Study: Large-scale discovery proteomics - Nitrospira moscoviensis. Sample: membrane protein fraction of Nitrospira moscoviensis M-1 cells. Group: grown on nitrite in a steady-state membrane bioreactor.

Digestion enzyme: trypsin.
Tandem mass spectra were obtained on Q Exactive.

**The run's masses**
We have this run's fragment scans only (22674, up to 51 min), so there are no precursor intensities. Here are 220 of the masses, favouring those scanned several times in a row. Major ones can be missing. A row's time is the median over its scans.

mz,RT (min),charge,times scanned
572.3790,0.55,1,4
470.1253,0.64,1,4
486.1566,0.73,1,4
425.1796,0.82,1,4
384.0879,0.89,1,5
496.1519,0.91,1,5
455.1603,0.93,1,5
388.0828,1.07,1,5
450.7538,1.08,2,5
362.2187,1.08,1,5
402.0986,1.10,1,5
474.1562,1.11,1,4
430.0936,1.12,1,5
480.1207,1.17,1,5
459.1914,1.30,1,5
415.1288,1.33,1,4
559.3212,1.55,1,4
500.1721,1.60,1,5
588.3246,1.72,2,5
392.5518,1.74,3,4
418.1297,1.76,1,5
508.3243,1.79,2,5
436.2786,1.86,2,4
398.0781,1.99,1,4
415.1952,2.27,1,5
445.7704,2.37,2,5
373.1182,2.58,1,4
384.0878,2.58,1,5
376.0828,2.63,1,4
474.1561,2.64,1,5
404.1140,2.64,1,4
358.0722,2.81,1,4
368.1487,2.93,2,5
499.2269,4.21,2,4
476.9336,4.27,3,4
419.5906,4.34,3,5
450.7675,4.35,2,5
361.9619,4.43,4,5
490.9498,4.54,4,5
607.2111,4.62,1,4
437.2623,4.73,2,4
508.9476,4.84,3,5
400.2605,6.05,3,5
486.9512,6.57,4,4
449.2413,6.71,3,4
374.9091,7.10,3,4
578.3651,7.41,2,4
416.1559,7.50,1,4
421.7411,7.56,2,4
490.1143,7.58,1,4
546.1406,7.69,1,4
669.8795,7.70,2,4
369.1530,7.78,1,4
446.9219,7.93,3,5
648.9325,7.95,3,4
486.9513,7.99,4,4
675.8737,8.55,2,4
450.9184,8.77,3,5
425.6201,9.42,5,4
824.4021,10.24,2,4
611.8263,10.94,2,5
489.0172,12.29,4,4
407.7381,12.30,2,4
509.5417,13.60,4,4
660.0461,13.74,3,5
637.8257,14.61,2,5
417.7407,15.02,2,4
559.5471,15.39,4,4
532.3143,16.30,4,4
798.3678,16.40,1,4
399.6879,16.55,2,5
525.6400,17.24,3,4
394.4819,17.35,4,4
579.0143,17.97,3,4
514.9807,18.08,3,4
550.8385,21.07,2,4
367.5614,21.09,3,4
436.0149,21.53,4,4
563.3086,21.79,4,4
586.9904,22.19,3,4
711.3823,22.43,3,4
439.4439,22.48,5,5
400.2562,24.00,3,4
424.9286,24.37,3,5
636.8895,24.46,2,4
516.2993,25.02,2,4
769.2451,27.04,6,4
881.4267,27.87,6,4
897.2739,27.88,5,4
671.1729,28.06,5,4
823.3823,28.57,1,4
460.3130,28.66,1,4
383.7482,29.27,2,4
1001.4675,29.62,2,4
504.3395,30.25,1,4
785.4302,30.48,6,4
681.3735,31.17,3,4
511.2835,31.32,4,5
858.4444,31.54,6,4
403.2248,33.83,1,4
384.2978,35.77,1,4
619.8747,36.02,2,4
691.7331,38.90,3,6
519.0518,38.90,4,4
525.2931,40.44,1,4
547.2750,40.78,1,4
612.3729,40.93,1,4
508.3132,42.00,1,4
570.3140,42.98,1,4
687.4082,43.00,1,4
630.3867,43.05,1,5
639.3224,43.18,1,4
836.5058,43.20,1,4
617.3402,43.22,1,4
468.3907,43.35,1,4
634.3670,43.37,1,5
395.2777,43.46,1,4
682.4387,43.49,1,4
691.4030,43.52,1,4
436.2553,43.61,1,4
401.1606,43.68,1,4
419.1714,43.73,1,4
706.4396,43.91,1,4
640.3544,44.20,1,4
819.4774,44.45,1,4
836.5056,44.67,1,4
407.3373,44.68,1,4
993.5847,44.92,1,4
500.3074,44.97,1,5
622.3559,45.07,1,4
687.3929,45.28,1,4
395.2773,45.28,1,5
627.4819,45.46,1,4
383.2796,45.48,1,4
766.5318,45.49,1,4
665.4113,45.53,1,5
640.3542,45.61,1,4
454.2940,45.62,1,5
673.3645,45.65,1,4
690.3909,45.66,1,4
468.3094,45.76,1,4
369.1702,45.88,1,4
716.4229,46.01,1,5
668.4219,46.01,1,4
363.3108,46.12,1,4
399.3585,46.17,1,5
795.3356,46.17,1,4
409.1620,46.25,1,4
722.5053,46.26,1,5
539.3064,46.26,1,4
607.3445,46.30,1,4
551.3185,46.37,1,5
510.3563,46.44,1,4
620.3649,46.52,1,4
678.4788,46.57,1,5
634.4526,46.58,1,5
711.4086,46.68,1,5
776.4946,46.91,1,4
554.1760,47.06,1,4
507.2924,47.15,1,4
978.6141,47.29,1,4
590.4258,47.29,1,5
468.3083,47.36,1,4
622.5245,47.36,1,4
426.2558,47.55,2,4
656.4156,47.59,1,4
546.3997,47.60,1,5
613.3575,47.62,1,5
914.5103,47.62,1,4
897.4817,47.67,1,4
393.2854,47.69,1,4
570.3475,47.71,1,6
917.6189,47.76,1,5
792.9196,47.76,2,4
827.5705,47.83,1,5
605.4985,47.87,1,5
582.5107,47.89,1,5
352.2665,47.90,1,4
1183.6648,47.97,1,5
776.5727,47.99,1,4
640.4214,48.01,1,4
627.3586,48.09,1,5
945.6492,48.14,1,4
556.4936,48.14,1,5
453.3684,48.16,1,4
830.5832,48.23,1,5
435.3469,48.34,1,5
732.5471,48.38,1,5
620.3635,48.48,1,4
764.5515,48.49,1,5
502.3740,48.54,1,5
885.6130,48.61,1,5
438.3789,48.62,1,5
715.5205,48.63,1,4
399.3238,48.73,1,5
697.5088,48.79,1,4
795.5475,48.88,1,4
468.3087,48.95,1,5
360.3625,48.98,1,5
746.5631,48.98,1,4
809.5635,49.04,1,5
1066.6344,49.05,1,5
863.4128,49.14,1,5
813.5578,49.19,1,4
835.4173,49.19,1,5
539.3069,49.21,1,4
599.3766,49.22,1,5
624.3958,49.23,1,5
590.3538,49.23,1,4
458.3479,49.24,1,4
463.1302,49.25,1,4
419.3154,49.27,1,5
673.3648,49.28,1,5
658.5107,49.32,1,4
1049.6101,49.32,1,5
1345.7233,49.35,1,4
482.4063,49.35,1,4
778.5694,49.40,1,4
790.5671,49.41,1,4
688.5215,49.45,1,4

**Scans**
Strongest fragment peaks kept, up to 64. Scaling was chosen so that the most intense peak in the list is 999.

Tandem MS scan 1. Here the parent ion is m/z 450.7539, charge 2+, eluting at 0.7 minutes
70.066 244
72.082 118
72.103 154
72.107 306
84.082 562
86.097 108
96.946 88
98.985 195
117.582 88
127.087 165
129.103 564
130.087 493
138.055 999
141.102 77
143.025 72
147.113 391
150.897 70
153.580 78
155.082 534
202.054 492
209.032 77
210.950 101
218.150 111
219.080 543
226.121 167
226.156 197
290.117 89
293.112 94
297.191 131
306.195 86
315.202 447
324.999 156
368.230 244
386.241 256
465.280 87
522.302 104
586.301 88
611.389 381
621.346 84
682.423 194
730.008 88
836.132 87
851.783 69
Ion assignments: 129.103 (y1-H2O), 84.082 (Imm-K-NH3), 219.080 (b2), 155.082 (b2-CH4SO), 130.087 (y1-NH3), 315.202 (y3), 147.113 (y1), 611.389 (y6), 386.241 (y4), 368.230 (y4-H2O), 70.066 (Imm-P), 682.423 (y7), 226.121 (b3-CH4SO), 297.191 (y3-H2O), 218.150 (y2), 522.302 (b6-CH4SO), 290.117 (b3), 586.301 (b6), 465.280 (PKAPA internal), 306.195 (y6²⁺)
Candidates:
#1 AM(ox)APKAPAK (confident)
Protein: Putative Murein lipoprotein (Modular protein) (NITMOv2_2049, A0A0K2GBY7)

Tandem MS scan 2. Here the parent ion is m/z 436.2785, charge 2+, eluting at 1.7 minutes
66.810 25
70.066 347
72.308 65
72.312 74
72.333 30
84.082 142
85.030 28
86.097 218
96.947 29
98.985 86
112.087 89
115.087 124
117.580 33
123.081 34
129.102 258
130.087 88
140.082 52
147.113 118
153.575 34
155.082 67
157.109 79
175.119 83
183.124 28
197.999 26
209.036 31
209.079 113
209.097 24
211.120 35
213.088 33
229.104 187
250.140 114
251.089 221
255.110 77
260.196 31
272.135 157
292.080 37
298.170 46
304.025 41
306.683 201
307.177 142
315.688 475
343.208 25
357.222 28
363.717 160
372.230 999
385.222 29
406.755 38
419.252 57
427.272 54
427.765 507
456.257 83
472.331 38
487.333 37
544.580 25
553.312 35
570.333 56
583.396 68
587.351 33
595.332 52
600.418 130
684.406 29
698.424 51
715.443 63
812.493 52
Ion assignments: 427.765 (parent-NH3²⁺), 129.102 (y1-H2O), 86.097 (Imm-L/I), 306.683 (b5²⁺), 272.135 (b2), 84.082 (Imm-K-NH3), 600.418 (y5), 147.113 (y1), 112.087 (Imm-R-NH3), 130.087 (y1-NH3), 456.257 (b4), 255.110 (b2-NH3), 583.396 (y5-NH3), 715.443 (y6), 427.272 (parent-H2O²⁺), 595.332 (b5-NH3), 698.424 (y6-NH3), 298.170 (b5-NH3²⁺), 487.333 (y4), 260.196 (y2), 385.222 (b3), 357.222 (a3)
Candidates:
#1 RDIARIK (confident)
Protein: Large ribosomal subunit protein uL29 (rpmC, A0A0K2GAK8)

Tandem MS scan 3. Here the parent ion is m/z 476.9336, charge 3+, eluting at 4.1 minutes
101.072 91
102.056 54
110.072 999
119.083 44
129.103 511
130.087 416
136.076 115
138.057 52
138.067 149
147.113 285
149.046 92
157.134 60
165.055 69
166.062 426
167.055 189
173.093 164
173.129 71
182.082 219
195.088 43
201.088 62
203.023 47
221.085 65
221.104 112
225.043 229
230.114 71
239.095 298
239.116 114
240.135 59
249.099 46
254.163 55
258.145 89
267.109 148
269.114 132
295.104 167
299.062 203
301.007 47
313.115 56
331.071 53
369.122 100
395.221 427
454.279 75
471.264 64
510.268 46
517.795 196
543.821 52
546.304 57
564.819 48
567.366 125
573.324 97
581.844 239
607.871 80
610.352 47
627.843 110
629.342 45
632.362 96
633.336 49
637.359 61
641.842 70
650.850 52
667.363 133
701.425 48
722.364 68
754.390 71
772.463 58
Ion assignments: 110.072 (Imm-H), 129.103 (y1-H2O), 166.062 (b1), 130.087 (y1-NH3), 147.113 (y1), 581.844 (y10²⁺), 138.067 (a1), 267.109 (b2), 239.116 (a2), 573.324 (y10-NH3²⁺), 632.362 (y11²⁺), 258.145 (y2-H2O), 641.842 (b11²⁺), 772.463 (y7), 102.056 (Imm-E), 633.336 (b11-NH3²⁺), 701.425 (y6), 249.099 (b2-H2O)
Candidates:
#1 (fo)-HTPRHAARVVEK (unlikely)
Protein: Large ribosomal subunit protein uL22 (rplV, A0A0K2G9U8), if the peptide is right

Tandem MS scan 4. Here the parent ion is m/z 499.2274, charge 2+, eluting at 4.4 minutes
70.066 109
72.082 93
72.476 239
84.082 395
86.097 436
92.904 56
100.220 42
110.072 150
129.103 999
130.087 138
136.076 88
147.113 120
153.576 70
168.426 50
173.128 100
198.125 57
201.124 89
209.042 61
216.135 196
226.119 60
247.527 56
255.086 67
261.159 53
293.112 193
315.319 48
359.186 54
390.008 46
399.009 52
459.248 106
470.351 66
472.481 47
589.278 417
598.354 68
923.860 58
Ion assignments: 129.103 (y1-H2O), 84.082 (Imm-K-NH3), 293.112 (b2), 130.087 (y1-NH3), 147.113 (y1), 72.082 (Imm-V), 136.076 (Imm-Y), 261.159 (y2)
Candidates:
#1 EYEEVSNK (probable)
Protein: Energy-dependent translational throttle protein EttA (yjjK, A0A0K2GK24)

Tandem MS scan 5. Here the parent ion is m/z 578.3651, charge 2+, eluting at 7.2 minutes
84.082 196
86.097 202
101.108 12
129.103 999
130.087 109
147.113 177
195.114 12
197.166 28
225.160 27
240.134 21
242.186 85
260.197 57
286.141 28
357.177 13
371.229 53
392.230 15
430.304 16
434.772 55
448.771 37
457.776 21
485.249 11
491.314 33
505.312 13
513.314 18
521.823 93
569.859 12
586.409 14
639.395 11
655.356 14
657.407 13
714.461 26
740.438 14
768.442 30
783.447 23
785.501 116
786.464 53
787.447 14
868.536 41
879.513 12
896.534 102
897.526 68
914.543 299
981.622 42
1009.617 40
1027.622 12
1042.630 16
Ion assignments: 129.103 (y1-H2O), 914.543 (y8), 86.097 (Imm-L/I), 84.082 (Imm-K-NH3), 147.113 (y1), 785.501 (y7), 130.087 (y1-NH3), 896.534 (b8), 521.823 (y9²⁺), 242.186 (b2), 260.197 (y2), 371.229 (b3), 981.622 (a9), 868.536 (a8), 1009.617 (b9), 448.771 (b8²⁺), 225.160 (b2-NH3), 714.461 (y6), 783.447 (b7), 457.776 (y8²⁺), 513.314 (y9-NH3²⁺), 430.304 (y4), 1042.630 (y9), 392.230 (b7²⁺), 586.409 (y5), 505.312 (b9²⁺), 879.513 (b8-NH3), 101.108 (Imm-K), 485.249 (EAQR internal)
Candidates:
#1 LKEAQRGLIK (confident)
Protein: Putative Outer membrane protein, OmpA/MotB family (NITMOv2_0198, A0A0K2G6R5)

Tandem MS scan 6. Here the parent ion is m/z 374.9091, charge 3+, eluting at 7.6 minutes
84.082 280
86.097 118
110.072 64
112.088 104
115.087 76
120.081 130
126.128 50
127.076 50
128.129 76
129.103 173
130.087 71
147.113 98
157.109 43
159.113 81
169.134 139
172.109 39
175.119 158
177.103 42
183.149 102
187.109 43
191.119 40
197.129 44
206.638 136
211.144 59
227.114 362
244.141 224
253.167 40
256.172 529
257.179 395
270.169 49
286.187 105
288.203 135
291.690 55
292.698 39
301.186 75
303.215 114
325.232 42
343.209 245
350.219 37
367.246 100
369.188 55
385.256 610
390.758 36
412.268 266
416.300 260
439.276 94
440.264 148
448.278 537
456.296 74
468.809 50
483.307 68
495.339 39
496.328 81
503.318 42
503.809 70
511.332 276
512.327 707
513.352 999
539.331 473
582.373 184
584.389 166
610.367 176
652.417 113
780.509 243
Ion assignments: 513.352 (y4), 512.327 (y9²⁺), 539.331 (b5), 257.179 (y4²⁺), 84.082 (Imm-K-NH3), 412.268 (a4), 416.300 (y3), 343.209 (b3), 780.509 (y7), 244.141 (SR internal), 582.373 (a6), 610.367 (b6), 129.103 (y1-H2O), 584.389 (y5), 440.264 (b4), 169.134 (PV-CO internal), 86.097 (Imm-L/I), 303.215 (y2), 286.187 (y2-NH3), 112.088 (Imm-R-NH3), 183.149 (PI-CO internal), 367.246 (PIR internal), 147.113 (y1), 159.113 (a2), 496.328 (y4-NH3), 130.087 (y1-NH3), 503.809 (y9-NH3²⁺), 211.144 (PI internal), 468.809 (y8²⁺), 270.169 (b5²⁺), 197.129 (PV internal), 187.109 (b2), 503.318 (y9-H2O²⁺), 495.339 (y4-H2O), 292.698 (y5²⁺), 172.109 (b3²⁺), 390.758 (y7²⁺)
Candidates:
#1 VSRPVAPIRK (confident)
Protein: Uncharacterized protein (NITMOv2_1336, A0A0K2GA63)

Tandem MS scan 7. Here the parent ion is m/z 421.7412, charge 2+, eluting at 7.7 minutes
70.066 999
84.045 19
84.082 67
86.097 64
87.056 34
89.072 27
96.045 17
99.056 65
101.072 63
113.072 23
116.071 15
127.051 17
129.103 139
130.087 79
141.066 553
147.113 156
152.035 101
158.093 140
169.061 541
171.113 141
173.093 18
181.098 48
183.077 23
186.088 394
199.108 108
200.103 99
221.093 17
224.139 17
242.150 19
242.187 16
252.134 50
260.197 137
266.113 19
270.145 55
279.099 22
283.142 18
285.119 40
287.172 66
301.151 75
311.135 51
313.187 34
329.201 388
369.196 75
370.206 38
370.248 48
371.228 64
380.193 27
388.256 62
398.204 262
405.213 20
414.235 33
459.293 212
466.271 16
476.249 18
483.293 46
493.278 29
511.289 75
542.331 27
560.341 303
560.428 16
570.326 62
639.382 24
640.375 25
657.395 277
Ion assignments: 70.066 (Imm-P), 169.061 (b2-NH3), 186.088 (b2), 329.201 (y6²⁺), 560.341 (y5), 657.395 (y6), 398.204 (PTAQ internal), 459.293 (y4), 147.113 (y1), 171.113 (PT-CO internal), 158.093 (a2), 129.103 (y1-H2O), 260.197 (y2), 199.108 (PT internal), 200.103 (AQ internal), 130.087 (y1-NH3), 511.289 (PTAQL internal), 301.151 (TAQ internal), 84.082 (Imm-K-NH3), 86.097 (Imm-L/I), 371.228 (y3-NH3), 101.072 (Imm-Q), 388.256 (y3), 270.145 (PTA internal), 252.134 (PTA-H2O internal), 370.248 (y3-H2O), 181.098 (PT-H2O internal), 313.187 (AQL internal), 87.056 (Imm-N), 414.235 (TAQL internal), 542.331 (y5-H2O), 639.382 (y6-H2O), 242.150 (QL internal), 84.045 (Imm-Q-NH3), 266.113 (b3-NH3), 283.142 (b3), 173.093 (TA internal), 242.187 (y2-H2O)
Candidates:
#1 ANPTAQLK (confident)
Protein: Peptidoglycan-associated protein (pal, A0A0K2GHI3)

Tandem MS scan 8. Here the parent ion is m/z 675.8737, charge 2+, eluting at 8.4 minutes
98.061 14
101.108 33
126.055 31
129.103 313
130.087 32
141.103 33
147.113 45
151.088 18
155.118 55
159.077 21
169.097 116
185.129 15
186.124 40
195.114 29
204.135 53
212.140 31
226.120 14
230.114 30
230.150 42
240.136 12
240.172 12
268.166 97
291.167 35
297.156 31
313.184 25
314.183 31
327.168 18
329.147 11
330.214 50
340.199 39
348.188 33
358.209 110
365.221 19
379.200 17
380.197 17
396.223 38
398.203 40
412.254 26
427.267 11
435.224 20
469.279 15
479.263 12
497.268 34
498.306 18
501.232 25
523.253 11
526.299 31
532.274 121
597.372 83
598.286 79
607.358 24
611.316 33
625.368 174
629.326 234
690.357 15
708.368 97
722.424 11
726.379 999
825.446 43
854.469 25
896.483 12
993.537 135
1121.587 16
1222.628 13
Ion assignments: 726.379 (y8), 129.103 (y1-H2O), 629.326 (y7), 625.368 (b7), 993.537 (y11), 532.274 (y6), 169.097 (AP internal), 358.209 (b4), 708.368 (y8-H2O), 268.166 (PAV internal), 597.372 (a7), 204.135 (y2), 330.214 (a4), 147.113 (y1), 825.446 (y9), 230.150 (b2), 186.124 (y2-H2O), 340.199 (b4-H2O), 291.167 (y3), 497.268 (y11²⁺), 611.316 (y7-H2O), 141.103 (AP-CO internal), 348.188 (y4), 101.108 (a1), 130.087 (y1-NH3), 526.299 (b6), 212.140 (b2-H2O), 297.156 (GAPA internal), 230.114 (TGA internal), 195.114 (PP internal), 313.184 (b7²⁺), 607.358 (b7-H2O), 159.077 (TG internal), 435.224 (y5), 365.221 (PAVP internal), 498.306 (a6), 327.168 (TGAP internal), 379.200 (PPPS internal), 1121.587 (y13), 226.120 (GAP internal), 240.136 (APA internal), 896.483 (y10), 329.147 (PSGS internal), 523.253 (PPPSGS internal), 722.424 (b8)
Candidates:
#1 KTGAPAVPPPSGSGK (confident)
Protein: Large ribosomal subunit protein bL17 (rplQ, A0A0K2GAN0)

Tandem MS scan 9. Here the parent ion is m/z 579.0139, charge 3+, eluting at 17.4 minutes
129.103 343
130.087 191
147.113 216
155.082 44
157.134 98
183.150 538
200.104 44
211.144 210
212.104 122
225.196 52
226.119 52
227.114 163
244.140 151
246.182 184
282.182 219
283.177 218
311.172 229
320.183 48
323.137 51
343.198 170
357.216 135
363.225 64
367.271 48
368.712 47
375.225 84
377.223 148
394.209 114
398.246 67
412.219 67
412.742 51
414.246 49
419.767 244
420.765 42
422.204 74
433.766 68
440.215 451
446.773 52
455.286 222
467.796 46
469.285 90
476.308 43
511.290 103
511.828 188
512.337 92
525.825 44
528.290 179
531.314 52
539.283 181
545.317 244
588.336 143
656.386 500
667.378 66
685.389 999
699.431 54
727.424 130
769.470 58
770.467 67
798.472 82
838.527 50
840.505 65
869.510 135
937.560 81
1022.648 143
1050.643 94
Ion assignments: 685.389 (y7), 183.150 (PI-CO internal), 656.386 (b6), 440.215 (PGGVE internal), 129.103 (y1-H2O), 311.172 (PGGV internal), 282.182 (PIA internal), 147.113 (y1), 211.144 (PI internal), 130.087 (y1-NH3), 246.182 (y2), 539.283 (PGGVEV internal), 528.290 (b5), 343.198 (y7²⁺), 227.114 (b2-NH3), 244.140 (b2), 377.223 (b7²⁺), 588.336 (y6), 1022.648 (a10), 869.510 (y9), 357.216 (y3-H2O), 212.104 (PGG internal), 1050.643 (b10), 469.285 (b9²⁺), 375.225 (y3), 798.472 (y8), 937.560 (b9), 433.766 (b8²⁺), 667.378 (y7-H2O), 531.314 (y5), 414.246 (b4), 320.183 (b6-NH3²⁺), 368.712 (b7-NH3²⁺), 155.082 (PG internal), 525.825 (b10²⁺)
Candidates:
#1 SRIGNKPIAIPGGVEVK (confident)
Protein: Large ribosomal subunit protein uL6 (rplF, A0A0K2G9V7)

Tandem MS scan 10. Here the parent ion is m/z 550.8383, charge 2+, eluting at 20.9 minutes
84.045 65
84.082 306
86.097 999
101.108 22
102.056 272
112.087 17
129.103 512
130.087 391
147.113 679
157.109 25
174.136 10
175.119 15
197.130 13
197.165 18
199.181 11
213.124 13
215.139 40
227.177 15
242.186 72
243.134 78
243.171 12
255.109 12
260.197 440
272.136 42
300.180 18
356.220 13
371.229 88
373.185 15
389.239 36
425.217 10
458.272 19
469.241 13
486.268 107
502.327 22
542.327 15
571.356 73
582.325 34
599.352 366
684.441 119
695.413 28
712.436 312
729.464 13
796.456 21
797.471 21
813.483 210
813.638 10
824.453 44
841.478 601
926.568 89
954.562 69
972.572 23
Ion assignments: 86.097 (Imm-L/I), 147.113 (y1), 841.478 (b7), 129.103 (y1-H2O), 260.197 (y2), 130.087 (y1-NH3), 712.436 (b6), 84.082 (Imm-K-NH3), 102.056 (Imm-E), 813.483 (a7), 684.441 (a6), 926.568 (a8), 371.229 (y3-H2O), 243.134 (EI internal), 242.186 (y2-H2O), 954.562 (b8), 84.045 (Imm-E-H2O), 824.453 (b7-NH3), 215.139 (EI-CO internal), 389.239 (y3), 695.413 (b6-NH3), 972.572 (y8), 101.108 (a1), 542.327 (parent-NH3²⁺), 243.171 (y2-NH3)
Candidates:
#1 KKQVEVEIK (probable)
Protein: Uncharacterized protein (NITMOv2_3568, A0A0K2GG83)

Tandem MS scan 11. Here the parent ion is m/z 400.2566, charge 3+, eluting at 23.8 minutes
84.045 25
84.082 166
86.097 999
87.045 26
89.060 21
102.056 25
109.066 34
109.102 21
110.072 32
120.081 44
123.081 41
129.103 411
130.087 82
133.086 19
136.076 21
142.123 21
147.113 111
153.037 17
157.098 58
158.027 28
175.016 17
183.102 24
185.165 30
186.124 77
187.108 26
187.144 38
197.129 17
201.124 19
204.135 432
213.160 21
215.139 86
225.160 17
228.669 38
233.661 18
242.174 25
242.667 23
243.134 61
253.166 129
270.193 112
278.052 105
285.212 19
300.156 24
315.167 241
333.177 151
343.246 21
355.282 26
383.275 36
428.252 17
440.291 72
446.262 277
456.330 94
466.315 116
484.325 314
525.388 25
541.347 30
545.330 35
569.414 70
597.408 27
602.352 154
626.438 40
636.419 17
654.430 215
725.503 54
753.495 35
Ion assignments: 86.097 (Imm-L/I), 204.135 (y2), 129.103 (y1-H2O), 484.325 (b4), 446.262 (y4), 315.167 (y3-H2O), 654.430 (b6), 84.082 (Imm-K-NH3), 602.352 (y6), 333.177 (y3), 253.166 (b2-NH3), 466.315 (b4-H2O), 270.193 (b2), 147.113 (y1), 456.330 (a4), 215.139 (IT internal), 130.087 (y1-NH3), 186.124 (y2-H2O), 569.414 (a5), 243.134 (LE internal), 157.098 (GV internal), 725.503 (a7), 626.438 (a6), 187.144 (IT-CO internal), 383.275 (b3), 545.330 (y5), 753.495 (b7), 185.165 (VL-CO internal), 597.408 (b5), 355.282 (a3), 187.108 (y2-NH3), 102.056 (Imm-E), 84.045 (Imm-E-H2O), 300.156 (LEG internal), 242.667 (b4²⁺), 213.160 (VL internal), 233.661 (b4-H2O²⁺), 636.419 (b6-H2O), 428.252 (y4-H2O), 197.129 (IT-H2O internal)
Candidates:
#1 IRITIGVLEGK (confident)
Protein: Multifunctional fusion protein (rplJL, A0A0K2G9H7)

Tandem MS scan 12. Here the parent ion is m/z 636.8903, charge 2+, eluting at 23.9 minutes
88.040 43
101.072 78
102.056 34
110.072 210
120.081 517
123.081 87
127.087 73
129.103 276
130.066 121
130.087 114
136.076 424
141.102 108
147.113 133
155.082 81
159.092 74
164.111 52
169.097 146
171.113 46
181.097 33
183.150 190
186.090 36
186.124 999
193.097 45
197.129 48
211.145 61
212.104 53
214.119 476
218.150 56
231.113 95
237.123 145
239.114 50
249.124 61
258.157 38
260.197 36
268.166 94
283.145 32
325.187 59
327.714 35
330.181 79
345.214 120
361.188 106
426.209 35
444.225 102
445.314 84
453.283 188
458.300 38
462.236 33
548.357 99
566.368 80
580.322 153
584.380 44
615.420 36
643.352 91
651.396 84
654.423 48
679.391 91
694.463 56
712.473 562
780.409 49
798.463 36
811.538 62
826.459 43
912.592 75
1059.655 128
Ion assignments: 186.124 (a2), 712.473 (y7), 120.081 (Imm-F), 214.119 (b2), 129.103 (y1-H2O), 453.283 (PGIGK internal), 147.113 (y1), 1059.655 (y10), 130.087 (y1-NH3), 361.188 (b3), 444.225 (b4-H2O), 231.113 (FT-H2O internal), 268.166 (PGI internal), 445.314 (y4), 155.082 (PG internal), 566.368 (PGIGKL internal), 912.592 (y9), 127.087 (PG-CO internal), 811.538 (y8), 249.124 (FT internal), 325.187 (PGIG internal), 197.129 (VP internal), 171.113 (GI internal), 260.197 (y2), 615.420 (y6), 462.236 (b4)
Candidates:
#1 NVFTVPGIGKLK (confident)
Protein: Viral histone-like protein (hupB, A0A0K2GIF8)

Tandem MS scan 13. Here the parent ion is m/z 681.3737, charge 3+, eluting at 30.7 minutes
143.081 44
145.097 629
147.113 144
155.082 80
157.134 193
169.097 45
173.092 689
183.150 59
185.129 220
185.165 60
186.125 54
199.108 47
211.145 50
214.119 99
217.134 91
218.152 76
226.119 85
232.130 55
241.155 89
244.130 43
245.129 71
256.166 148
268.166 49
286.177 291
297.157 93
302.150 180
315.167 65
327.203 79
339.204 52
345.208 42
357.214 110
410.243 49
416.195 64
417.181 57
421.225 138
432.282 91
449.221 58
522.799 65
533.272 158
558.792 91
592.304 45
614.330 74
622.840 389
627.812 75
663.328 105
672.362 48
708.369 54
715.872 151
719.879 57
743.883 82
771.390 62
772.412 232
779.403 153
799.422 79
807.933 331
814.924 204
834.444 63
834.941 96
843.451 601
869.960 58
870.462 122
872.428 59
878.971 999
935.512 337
Ion assignments: 878.971 (y17²⁺), 173.092 (b2), 145.097 (a2), 843.451 (y16²⁺), 622.840 (y11²⁺), 935.512 (y18²⁺), 807.933 (y15²⁺), 286.177 (b3), 772.412 (y14²⁺), 185.129 (AI internal), 157.134 (AI-CO internal), 715.872 (y13²⁺), 256.166 (AIA internal), 147.113 (y1), 870.462 (y17-NH3²⁺), 357.214 (b4), 214.119 (AAA internal), 834.941 (y16-NH3²⁺), 432.282 (y4), 155.082 (b2-H2O), 799.422 (y15-NH3²⁺), 327.203 (AIAA internal), 218.152 (y2), 614.330 (y11-NH3²⁺), 522.799 (y9²⁺), 834.444 (y16-H2O²⁺), 869.960 (y17-H2O²⁺), 339.204 (b4-H2O), 268.166 (b3-H2O), 410.243 (b5-H2O), 143.081 (AA internal)
Candidates:
#1 TAIAAALADAENRARDLTAK (confident)
Protein: OmpA-like domain-containing protein (NITMOv2_2507, A0A0K2GD97)

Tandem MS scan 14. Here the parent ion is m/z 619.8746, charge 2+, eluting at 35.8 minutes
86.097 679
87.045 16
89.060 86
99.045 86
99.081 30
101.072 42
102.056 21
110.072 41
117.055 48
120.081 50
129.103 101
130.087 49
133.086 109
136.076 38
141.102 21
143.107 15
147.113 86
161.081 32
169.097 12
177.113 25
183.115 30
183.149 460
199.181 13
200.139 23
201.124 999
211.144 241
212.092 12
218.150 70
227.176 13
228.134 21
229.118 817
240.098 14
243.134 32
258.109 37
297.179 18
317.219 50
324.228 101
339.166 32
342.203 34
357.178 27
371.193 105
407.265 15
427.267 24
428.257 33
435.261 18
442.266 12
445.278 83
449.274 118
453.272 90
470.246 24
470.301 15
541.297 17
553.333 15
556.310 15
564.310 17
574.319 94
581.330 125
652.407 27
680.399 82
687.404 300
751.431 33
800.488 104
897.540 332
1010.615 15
Ion assignments: 201.124 (a2), 229.118 (b2), 86.097 (Imm-L/I), 183.149 (LP-CO internal), 897.540 (y8), 687.404 (y6), 211.144 (LP internal), 581.330 (PILEQ internal), 449.274 (y8²⁺), 371.193 (LEQ internal), 800.488 (y7), 129.103 (y1-H2O), 324.228 (LLP internal), 574.319 (y5), 453.272 (PILE internal), 147.113 (y1), 445.278 (y4), 680.399 (PILEQV internal), 218.150 (y2), 317.219 (y3), 130.087 (y1-NH3), 101.072 (Imm-Q), 258.109 (EQ internal), 342.203 (b3), 243.134 (LE internal), 339.166 (EQV-H2O internal), 357.178 (EQV internal), 427.267 (y4-H2O), 200.139 (y2-H2O), 102.056 (Imm-E), 228.134 (QV internal), 556.310 (y5-H2O), 240.098 (EQ-H2O internal), 227.176 (LL internal), 199.181 (LL-CO internal)
Candidates:
#1 DLLPILEQVAK (confident)
Protein: Chaperonin GroEL (groEL, A0A0K2G9S5)

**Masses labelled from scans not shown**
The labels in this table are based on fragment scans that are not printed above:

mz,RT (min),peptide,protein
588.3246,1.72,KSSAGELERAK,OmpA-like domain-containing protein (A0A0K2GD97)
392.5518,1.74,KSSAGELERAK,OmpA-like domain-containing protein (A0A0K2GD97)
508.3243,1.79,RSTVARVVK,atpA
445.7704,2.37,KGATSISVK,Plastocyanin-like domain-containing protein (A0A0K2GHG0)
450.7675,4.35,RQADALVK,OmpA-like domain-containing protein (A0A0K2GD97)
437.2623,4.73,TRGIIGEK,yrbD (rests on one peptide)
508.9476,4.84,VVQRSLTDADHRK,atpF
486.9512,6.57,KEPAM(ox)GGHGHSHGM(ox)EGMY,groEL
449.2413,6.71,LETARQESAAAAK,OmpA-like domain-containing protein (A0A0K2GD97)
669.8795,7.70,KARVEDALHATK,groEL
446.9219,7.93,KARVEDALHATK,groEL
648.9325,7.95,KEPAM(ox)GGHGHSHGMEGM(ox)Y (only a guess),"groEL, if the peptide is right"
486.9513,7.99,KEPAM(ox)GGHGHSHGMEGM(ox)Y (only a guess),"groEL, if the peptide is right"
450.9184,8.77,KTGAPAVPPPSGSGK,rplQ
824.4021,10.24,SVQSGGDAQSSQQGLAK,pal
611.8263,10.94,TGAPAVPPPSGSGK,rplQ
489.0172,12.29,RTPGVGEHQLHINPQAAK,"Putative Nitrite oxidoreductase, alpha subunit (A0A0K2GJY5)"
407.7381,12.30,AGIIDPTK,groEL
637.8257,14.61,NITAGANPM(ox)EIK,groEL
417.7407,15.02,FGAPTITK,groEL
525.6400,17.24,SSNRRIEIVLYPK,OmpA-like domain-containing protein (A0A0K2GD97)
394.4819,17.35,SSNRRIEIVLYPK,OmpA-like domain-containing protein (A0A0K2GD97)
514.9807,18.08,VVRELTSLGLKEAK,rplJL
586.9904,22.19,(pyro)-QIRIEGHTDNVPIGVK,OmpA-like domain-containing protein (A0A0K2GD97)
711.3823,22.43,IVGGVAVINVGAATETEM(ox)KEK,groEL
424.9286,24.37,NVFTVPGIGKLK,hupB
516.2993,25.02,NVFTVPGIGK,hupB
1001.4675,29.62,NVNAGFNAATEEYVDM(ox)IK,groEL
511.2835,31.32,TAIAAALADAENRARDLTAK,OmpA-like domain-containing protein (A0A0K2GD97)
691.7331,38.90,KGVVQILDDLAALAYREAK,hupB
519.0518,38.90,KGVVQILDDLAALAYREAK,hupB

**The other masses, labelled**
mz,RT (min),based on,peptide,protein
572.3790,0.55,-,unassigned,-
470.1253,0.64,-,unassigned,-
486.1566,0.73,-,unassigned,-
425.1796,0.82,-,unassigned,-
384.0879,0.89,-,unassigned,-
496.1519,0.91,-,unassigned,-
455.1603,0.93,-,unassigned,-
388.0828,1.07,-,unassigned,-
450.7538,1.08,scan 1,AM(ox)APKAPAK,Putative Murein lipoprotein (Modular protein) (A0A0K2GBY7)
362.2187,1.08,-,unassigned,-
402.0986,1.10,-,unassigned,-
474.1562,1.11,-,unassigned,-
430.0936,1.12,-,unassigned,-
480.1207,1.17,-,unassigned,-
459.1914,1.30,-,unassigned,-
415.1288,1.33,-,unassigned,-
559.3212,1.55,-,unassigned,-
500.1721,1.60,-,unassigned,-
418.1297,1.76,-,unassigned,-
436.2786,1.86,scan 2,RDIARIK,rpmC
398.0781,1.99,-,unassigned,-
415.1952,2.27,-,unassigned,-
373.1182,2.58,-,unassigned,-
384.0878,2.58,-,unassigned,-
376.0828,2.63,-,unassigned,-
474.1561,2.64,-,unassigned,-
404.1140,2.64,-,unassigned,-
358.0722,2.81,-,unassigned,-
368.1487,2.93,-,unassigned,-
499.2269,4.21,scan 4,EYEEVSNK,yjjK
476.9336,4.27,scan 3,(fo)-HTPRHAARVVEK (only a guess),"rplV, if the peptide is right"
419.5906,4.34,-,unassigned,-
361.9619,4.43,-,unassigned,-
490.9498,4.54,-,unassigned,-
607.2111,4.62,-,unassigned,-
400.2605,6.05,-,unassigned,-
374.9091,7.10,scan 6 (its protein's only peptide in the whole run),VSRPVAPIRK,Uncharacterized protein (A0A0K2GA63) (rests on one peptide)
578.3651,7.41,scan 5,LKEAQRGLIK,"Putative Outer membrane protein, OmpA/MotB family (A0A0K2G6R5)"
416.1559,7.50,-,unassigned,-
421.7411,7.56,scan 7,ANPTAQLK,pal
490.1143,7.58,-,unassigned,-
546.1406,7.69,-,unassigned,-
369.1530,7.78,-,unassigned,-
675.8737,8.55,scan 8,KTGAPAVPPPSGSGK,rplQ
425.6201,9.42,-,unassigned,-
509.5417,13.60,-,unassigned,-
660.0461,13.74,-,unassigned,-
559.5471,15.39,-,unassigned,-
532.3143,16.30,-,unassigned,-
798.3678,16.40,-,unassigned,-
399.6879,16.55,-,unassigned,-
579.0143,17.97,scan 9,SRIGNKPIAIPGGVEVK,rplF
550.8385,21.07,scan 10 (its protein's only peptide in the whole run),KKQVEVEIK,Uncharacterized protein (A0A0K2GG83) (rests on one peptide)
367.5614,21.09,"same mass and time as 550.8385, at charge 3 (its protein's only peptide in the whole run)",KKQVEVEIK,Uncharacterized protein (A0A0K2GG83) (rests on one peptide)
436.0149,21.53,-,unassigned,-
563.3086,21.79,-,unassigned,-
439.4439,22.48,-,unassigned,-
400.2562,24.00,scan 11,IRITIGVLEGK,rplJL
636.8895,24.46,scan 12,NVFTVPGIGKLK,hupB
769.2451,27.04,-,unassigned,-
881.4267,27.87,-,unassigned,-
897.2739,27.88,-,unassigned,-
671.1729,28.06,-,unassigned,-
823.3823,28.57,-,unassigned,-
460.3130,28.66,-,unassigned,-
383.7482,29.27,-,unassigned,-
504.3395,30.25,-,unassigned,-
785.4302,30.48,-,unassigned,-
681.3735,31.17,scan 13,TAIAAALADAENRARDLTAK,OmpA-like domain-containing protein (A0A0K2GD97)
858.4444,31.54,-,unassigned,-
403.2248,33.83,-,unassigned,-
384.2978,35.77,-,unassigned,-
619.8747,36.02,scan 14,DLLPILEQVAK,groEL
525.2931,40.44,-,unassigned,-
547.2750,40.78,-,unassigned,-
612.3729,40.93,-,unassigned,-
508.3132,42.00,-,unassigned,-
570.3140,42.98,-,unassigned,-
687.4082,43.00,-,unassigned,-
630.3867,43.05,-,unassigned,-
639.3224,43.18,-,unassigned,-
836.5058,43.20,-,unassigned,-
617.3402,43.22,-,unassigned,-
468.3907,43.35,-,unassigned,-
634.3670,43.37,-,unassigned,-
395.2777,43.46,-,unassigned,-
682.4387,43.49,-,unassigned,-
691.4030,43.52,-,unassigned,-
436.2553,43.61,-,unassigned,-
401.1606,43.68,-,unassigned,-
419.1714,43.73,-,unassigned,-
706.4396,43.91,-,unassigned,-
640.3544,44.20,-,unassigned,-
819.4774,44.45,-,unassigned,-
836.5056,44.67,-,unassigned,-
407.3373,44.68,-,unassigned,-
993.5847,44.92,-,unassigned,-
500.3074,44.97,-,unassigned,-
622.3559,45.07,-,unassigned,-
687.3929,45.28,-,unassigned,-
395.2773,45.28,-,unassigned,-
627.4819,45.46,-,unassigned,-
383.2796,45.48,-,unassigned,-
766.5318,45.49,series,"probably an ethoxylated polymer, in a series 44.026 Da apart in neutral mass",-
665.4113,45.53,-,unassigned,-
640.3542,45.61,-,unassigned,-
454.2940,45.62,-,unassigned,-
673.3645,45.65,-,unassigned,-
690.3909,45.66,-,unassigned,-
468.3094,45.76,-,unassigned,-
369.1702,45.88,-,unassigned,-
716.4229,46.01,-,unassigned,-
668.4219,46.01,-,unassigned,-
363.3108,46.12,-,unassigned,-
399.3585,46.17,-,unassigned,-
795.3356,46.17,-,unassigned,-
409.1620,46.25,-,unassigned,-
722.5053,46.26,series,"probably an ethoxylated polymer, in a series 44.026 Da apart in neutral mass",-
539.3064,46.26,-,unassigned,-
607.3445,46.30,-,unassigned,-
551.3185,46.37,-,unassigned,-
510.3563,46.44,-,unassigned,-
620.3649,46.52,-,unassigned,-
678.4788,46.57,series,"probably an ethoxylated polymer, in a series 44.026 Da apart in neutral mass",-
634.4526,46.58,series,"probably an ethoxylated polymer, in a series 44.026 Da apart in neutral mass",-
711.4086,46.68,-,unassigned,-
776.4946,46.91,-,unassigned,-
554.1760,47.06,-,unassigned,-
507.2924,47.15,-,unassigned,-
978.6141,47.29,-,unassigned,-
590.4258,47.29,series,"probably an ethoxylated polymer, in a series 44.026 Da apart in neutral mass",-
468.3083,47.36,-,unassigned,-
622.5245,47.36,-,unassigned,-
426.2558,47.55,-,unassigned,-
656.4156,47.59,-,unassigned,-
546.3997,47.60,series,"probably an ethoxylated polymer, in a series 44.026 Da apart in neutral mass",-
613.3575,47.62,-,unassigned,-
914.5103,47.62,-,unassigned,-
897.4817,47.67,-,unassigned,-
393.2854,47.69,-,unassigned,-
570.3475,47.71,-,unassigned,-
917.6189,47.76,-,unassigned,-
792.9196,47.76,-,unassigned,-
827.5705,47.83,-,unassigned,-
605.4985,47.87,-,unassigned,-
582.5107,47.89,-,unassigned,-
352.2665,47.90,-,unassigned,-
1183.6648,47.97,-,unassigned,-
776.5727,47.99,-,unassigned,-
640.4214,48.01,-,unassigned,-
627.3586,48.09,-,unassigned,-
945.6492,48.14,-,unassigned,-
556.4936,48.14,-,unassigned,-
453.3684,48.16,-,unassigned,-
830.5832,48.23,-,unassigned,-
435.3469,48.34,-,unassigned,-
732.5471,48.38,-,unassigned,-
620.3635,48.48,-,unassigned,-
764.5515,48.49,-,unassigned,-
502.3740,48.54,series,"probably an ethoxylated polymer, in a series 44.026 Da apart in neutral mass",-
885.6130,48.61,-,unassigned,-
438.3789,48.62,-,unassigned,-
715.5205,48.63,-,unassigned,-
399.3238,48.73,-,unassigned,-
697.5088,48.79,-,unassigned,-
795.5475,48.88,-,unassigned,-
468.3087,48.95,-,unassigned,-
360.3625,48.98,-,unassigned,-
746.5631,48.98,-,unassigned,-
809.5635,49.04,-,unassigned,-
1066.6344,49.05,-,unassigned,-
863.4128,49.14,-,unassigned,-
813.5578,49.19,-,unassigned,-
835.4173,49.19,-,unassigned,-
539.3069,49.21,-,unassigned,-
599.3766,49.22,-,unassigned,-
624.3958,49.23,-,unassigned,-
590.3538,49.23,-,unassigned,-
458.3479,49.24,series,"probably an ethoxylated polymer, in a series 44.026 Da apart in neutral mass",-
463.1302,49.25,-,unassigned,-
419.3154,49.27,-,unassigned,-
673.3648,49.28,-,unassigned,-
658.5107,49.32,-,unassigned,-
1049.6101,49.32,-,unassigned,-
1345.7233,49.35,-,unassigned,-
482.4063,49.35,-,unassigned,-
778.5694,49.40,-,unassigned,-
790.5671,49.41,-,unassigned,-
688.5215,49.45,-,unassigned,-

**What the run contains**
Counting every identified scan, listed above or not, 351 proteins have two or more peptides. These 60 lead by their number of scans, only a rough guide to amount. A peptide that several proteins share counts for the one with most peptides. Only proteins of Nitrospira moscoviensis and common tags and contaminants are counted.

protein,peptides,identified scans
"Chaperonin GroEL (groEL, A0A0K2G9S5)",78,257
"OmpA-like domain-containing protein (NITMOv2_2507, A0A0K2GD97)",55,207
"Putative Nitrite oxidoreductase, alpha subunit (NITMOv2_4538, A0A0K2GJY5)",46,116
"Multifunctional fusion protein (rplJL, A0A0K2G9H7)",25,75
"Glutamine synthetase (glnA, A0A0K2G9R8)",23,65
"Viral histone-like protein (hupB, A0A0K2GIF8)",14,63
"Large ribosomal subunit protein uL6 (rplF, A0A0K2G9V7)",29,55
"Large ribosomal subunit protein uL13 (rplM, A0A0K2GC42)",18,52
"Isocitrate dehydrogenase [NADP] (idh, A0A0K2G8E9)",30,50
"ATP synthase subunit beta (atpD, A0A0K2G7Z8)",15,48
"Putative Nitrite oxidoreductase, beta subunit (NITMOv2_4533, A0A0K2GJX9)",15,46
"Large ribosomal subunit protein uL23 (rplW, A0A0K2G9I7)",22,44
"ATP citrate lyase, alpha subunit (aclA, A0A0K2G940)",20,42
"ATP synthase subunit alpha (atpA, A0A0K2G725)",19,42
"Putative Outer membrane protein, OmpA/MotB family (NITMOv2_0198, A0A0K2G6R5)",18,42
"Large ribosomal subunit protein uL1 (rplA, A0A0K2G9K8)",16,39
"Peptidoglycan-associated protein (pal, A0A0K2GHI3)",14,38
"Small ribosomal subunit protein uS8 (rpsH, A0A0K2G9M0)",12,37
"DNA-directed RNA polymerase subunit beta' (rpoC, A0A0K2G9J9)",25,36
"Plastocyanin-like domain-containing protein (NITMOv2_3660, A0A0K2GHG0)",19,34
"Large ribosomal subunit protein uL5 (rplE, A0A0K2G9J7)",13,32
"Large ribosomal subunit protein bL9 (rplI, A0A0K2G6G8)",13,32
"Uncharacterized protein (NITMOv2_0954, A0A0K2G8V4)",11,32
"Alginate export domain-containing protein (NITMOv2_4425, A0A0K2GIM6)",9,30
"Pyruvate, phosphate dikinase (ppdK, A0A0K2GF53)",16,29
"Putative dihem cytochrome c (NITMOv2_3642, A0A0K2GGR8)",12,26
"Chaperone protein DnaK (dnaK, A0A0K2GDF1)",18,25
"HU, DNA-binding transcriptional regulator, beta subunit (hupB, A0A0K2G735)",15,25
"DNA-directed RNA polymerase subunit beta (rpoB, A0A0K2GAJ6)",17,24
"Aconitate hydratase A (acnA, A0A0K2G845)",17,24
"Elongation factor Tu (tufB, A0A0K2G9S8)",12,24
"Large ribosomal subunit protein uL15 (rplO, A0A0K2G9M5)",7,24
"Putative Nitrite oxidoreductase, membrane subunit (NITMOv2_3624, A0A0K2GGE5)",8,23
"Probable cytosol aminopeptidase (pepA, A0A0K2G6Y2)",14,22
"Large ribosomal subunit protein bL27 (rpmA, A0A0K2G8Y6)",14,22
"Large ribosomal subunit protein bL17 (rplQ, A0A0K2GAN0)",7,22
"ATP-citrate lyase, beta subunit (aclB, A0A0K2G827)",13,21
"Small ribosomal subunit protein uS2 (rpsB, A0A0K2GB56)",9,21
"Large ribosomal subunit protein bL25 (rplY, A0A0K2G7Z5)",7,21
"Large ribosomal subunit protein uL22 (rplV, A0A0K2G9U8)",7,21
"Large ribosomal subunit protein uL3 (rplC, A0A0K2G9U3)",9,20
"Uncharacterized protein (NITMOv2_4476, A0A0K2GIT2)",5,20
"ATP synthase subunit b (atpF, A0A0K2GI75)",5,20
"Large ribosomal subunit protein uL4 (rplD, A0A0K2G9L7)",15,19
"Putative Tol-Pal system protein YbgF (Modular protein) (NITMOv2_3694, A0A0K2GGL8)",13,19
"Lipoprotein (NITMOv2_3711, A0A0K2GGL1)",12,19
"Putative Quinol-cytochrome c reductase, FeS subunit, modulated with PRC-barrel (Modular protein) (NITMOv2_0734, A0A0K2G8A8)",10,19
"Large ribosomal subunit protein bL19 (rplS, A0A0K2GG95)",7,18
"Protein translocase subunit SecA (secA, A0A0K2G7Q5)",14,17
"Putative Vitamin B12 transporter BtuB (NITMOv2_1830, A0A0K2GBC1)",8,17
"Glutamate-1-semialdehyde 2,1-aminomutase (hemL, A0A0K2GJ57)",11,16
"ATP-dependent zinc metalloprotease FtsH (ftsH, A0A0K2GB75)",10,16
"Putative NHL repeat protein (NITMOv2_1342, A0A0K2G9Z7)",9,16
"ATP synthase gamma chain (atpG, A0A0K2G6Y5)",9,16
"DUF4398 domain-containing protein (NITMOv2_0279, A0A0K2G6Y9)",9,16
"Adenosylhomocysteinase (ahcY, A0A0K2G8F8)",8,16
"LysM domain-containing protein (NITMOv2_2298, A0A0K2GCW8)",8,16
"Uncharacterized protein (NITMOv2_4475, A0A0K2GIZ3)",6,16
"Histidinol dehydrogenase (hisD, A0A0K2G8J1)",11,15
"Rhamnogalacturonan lyase domain-containing protein (NITMOv2_3655, A0A0K2GHF5)",11,15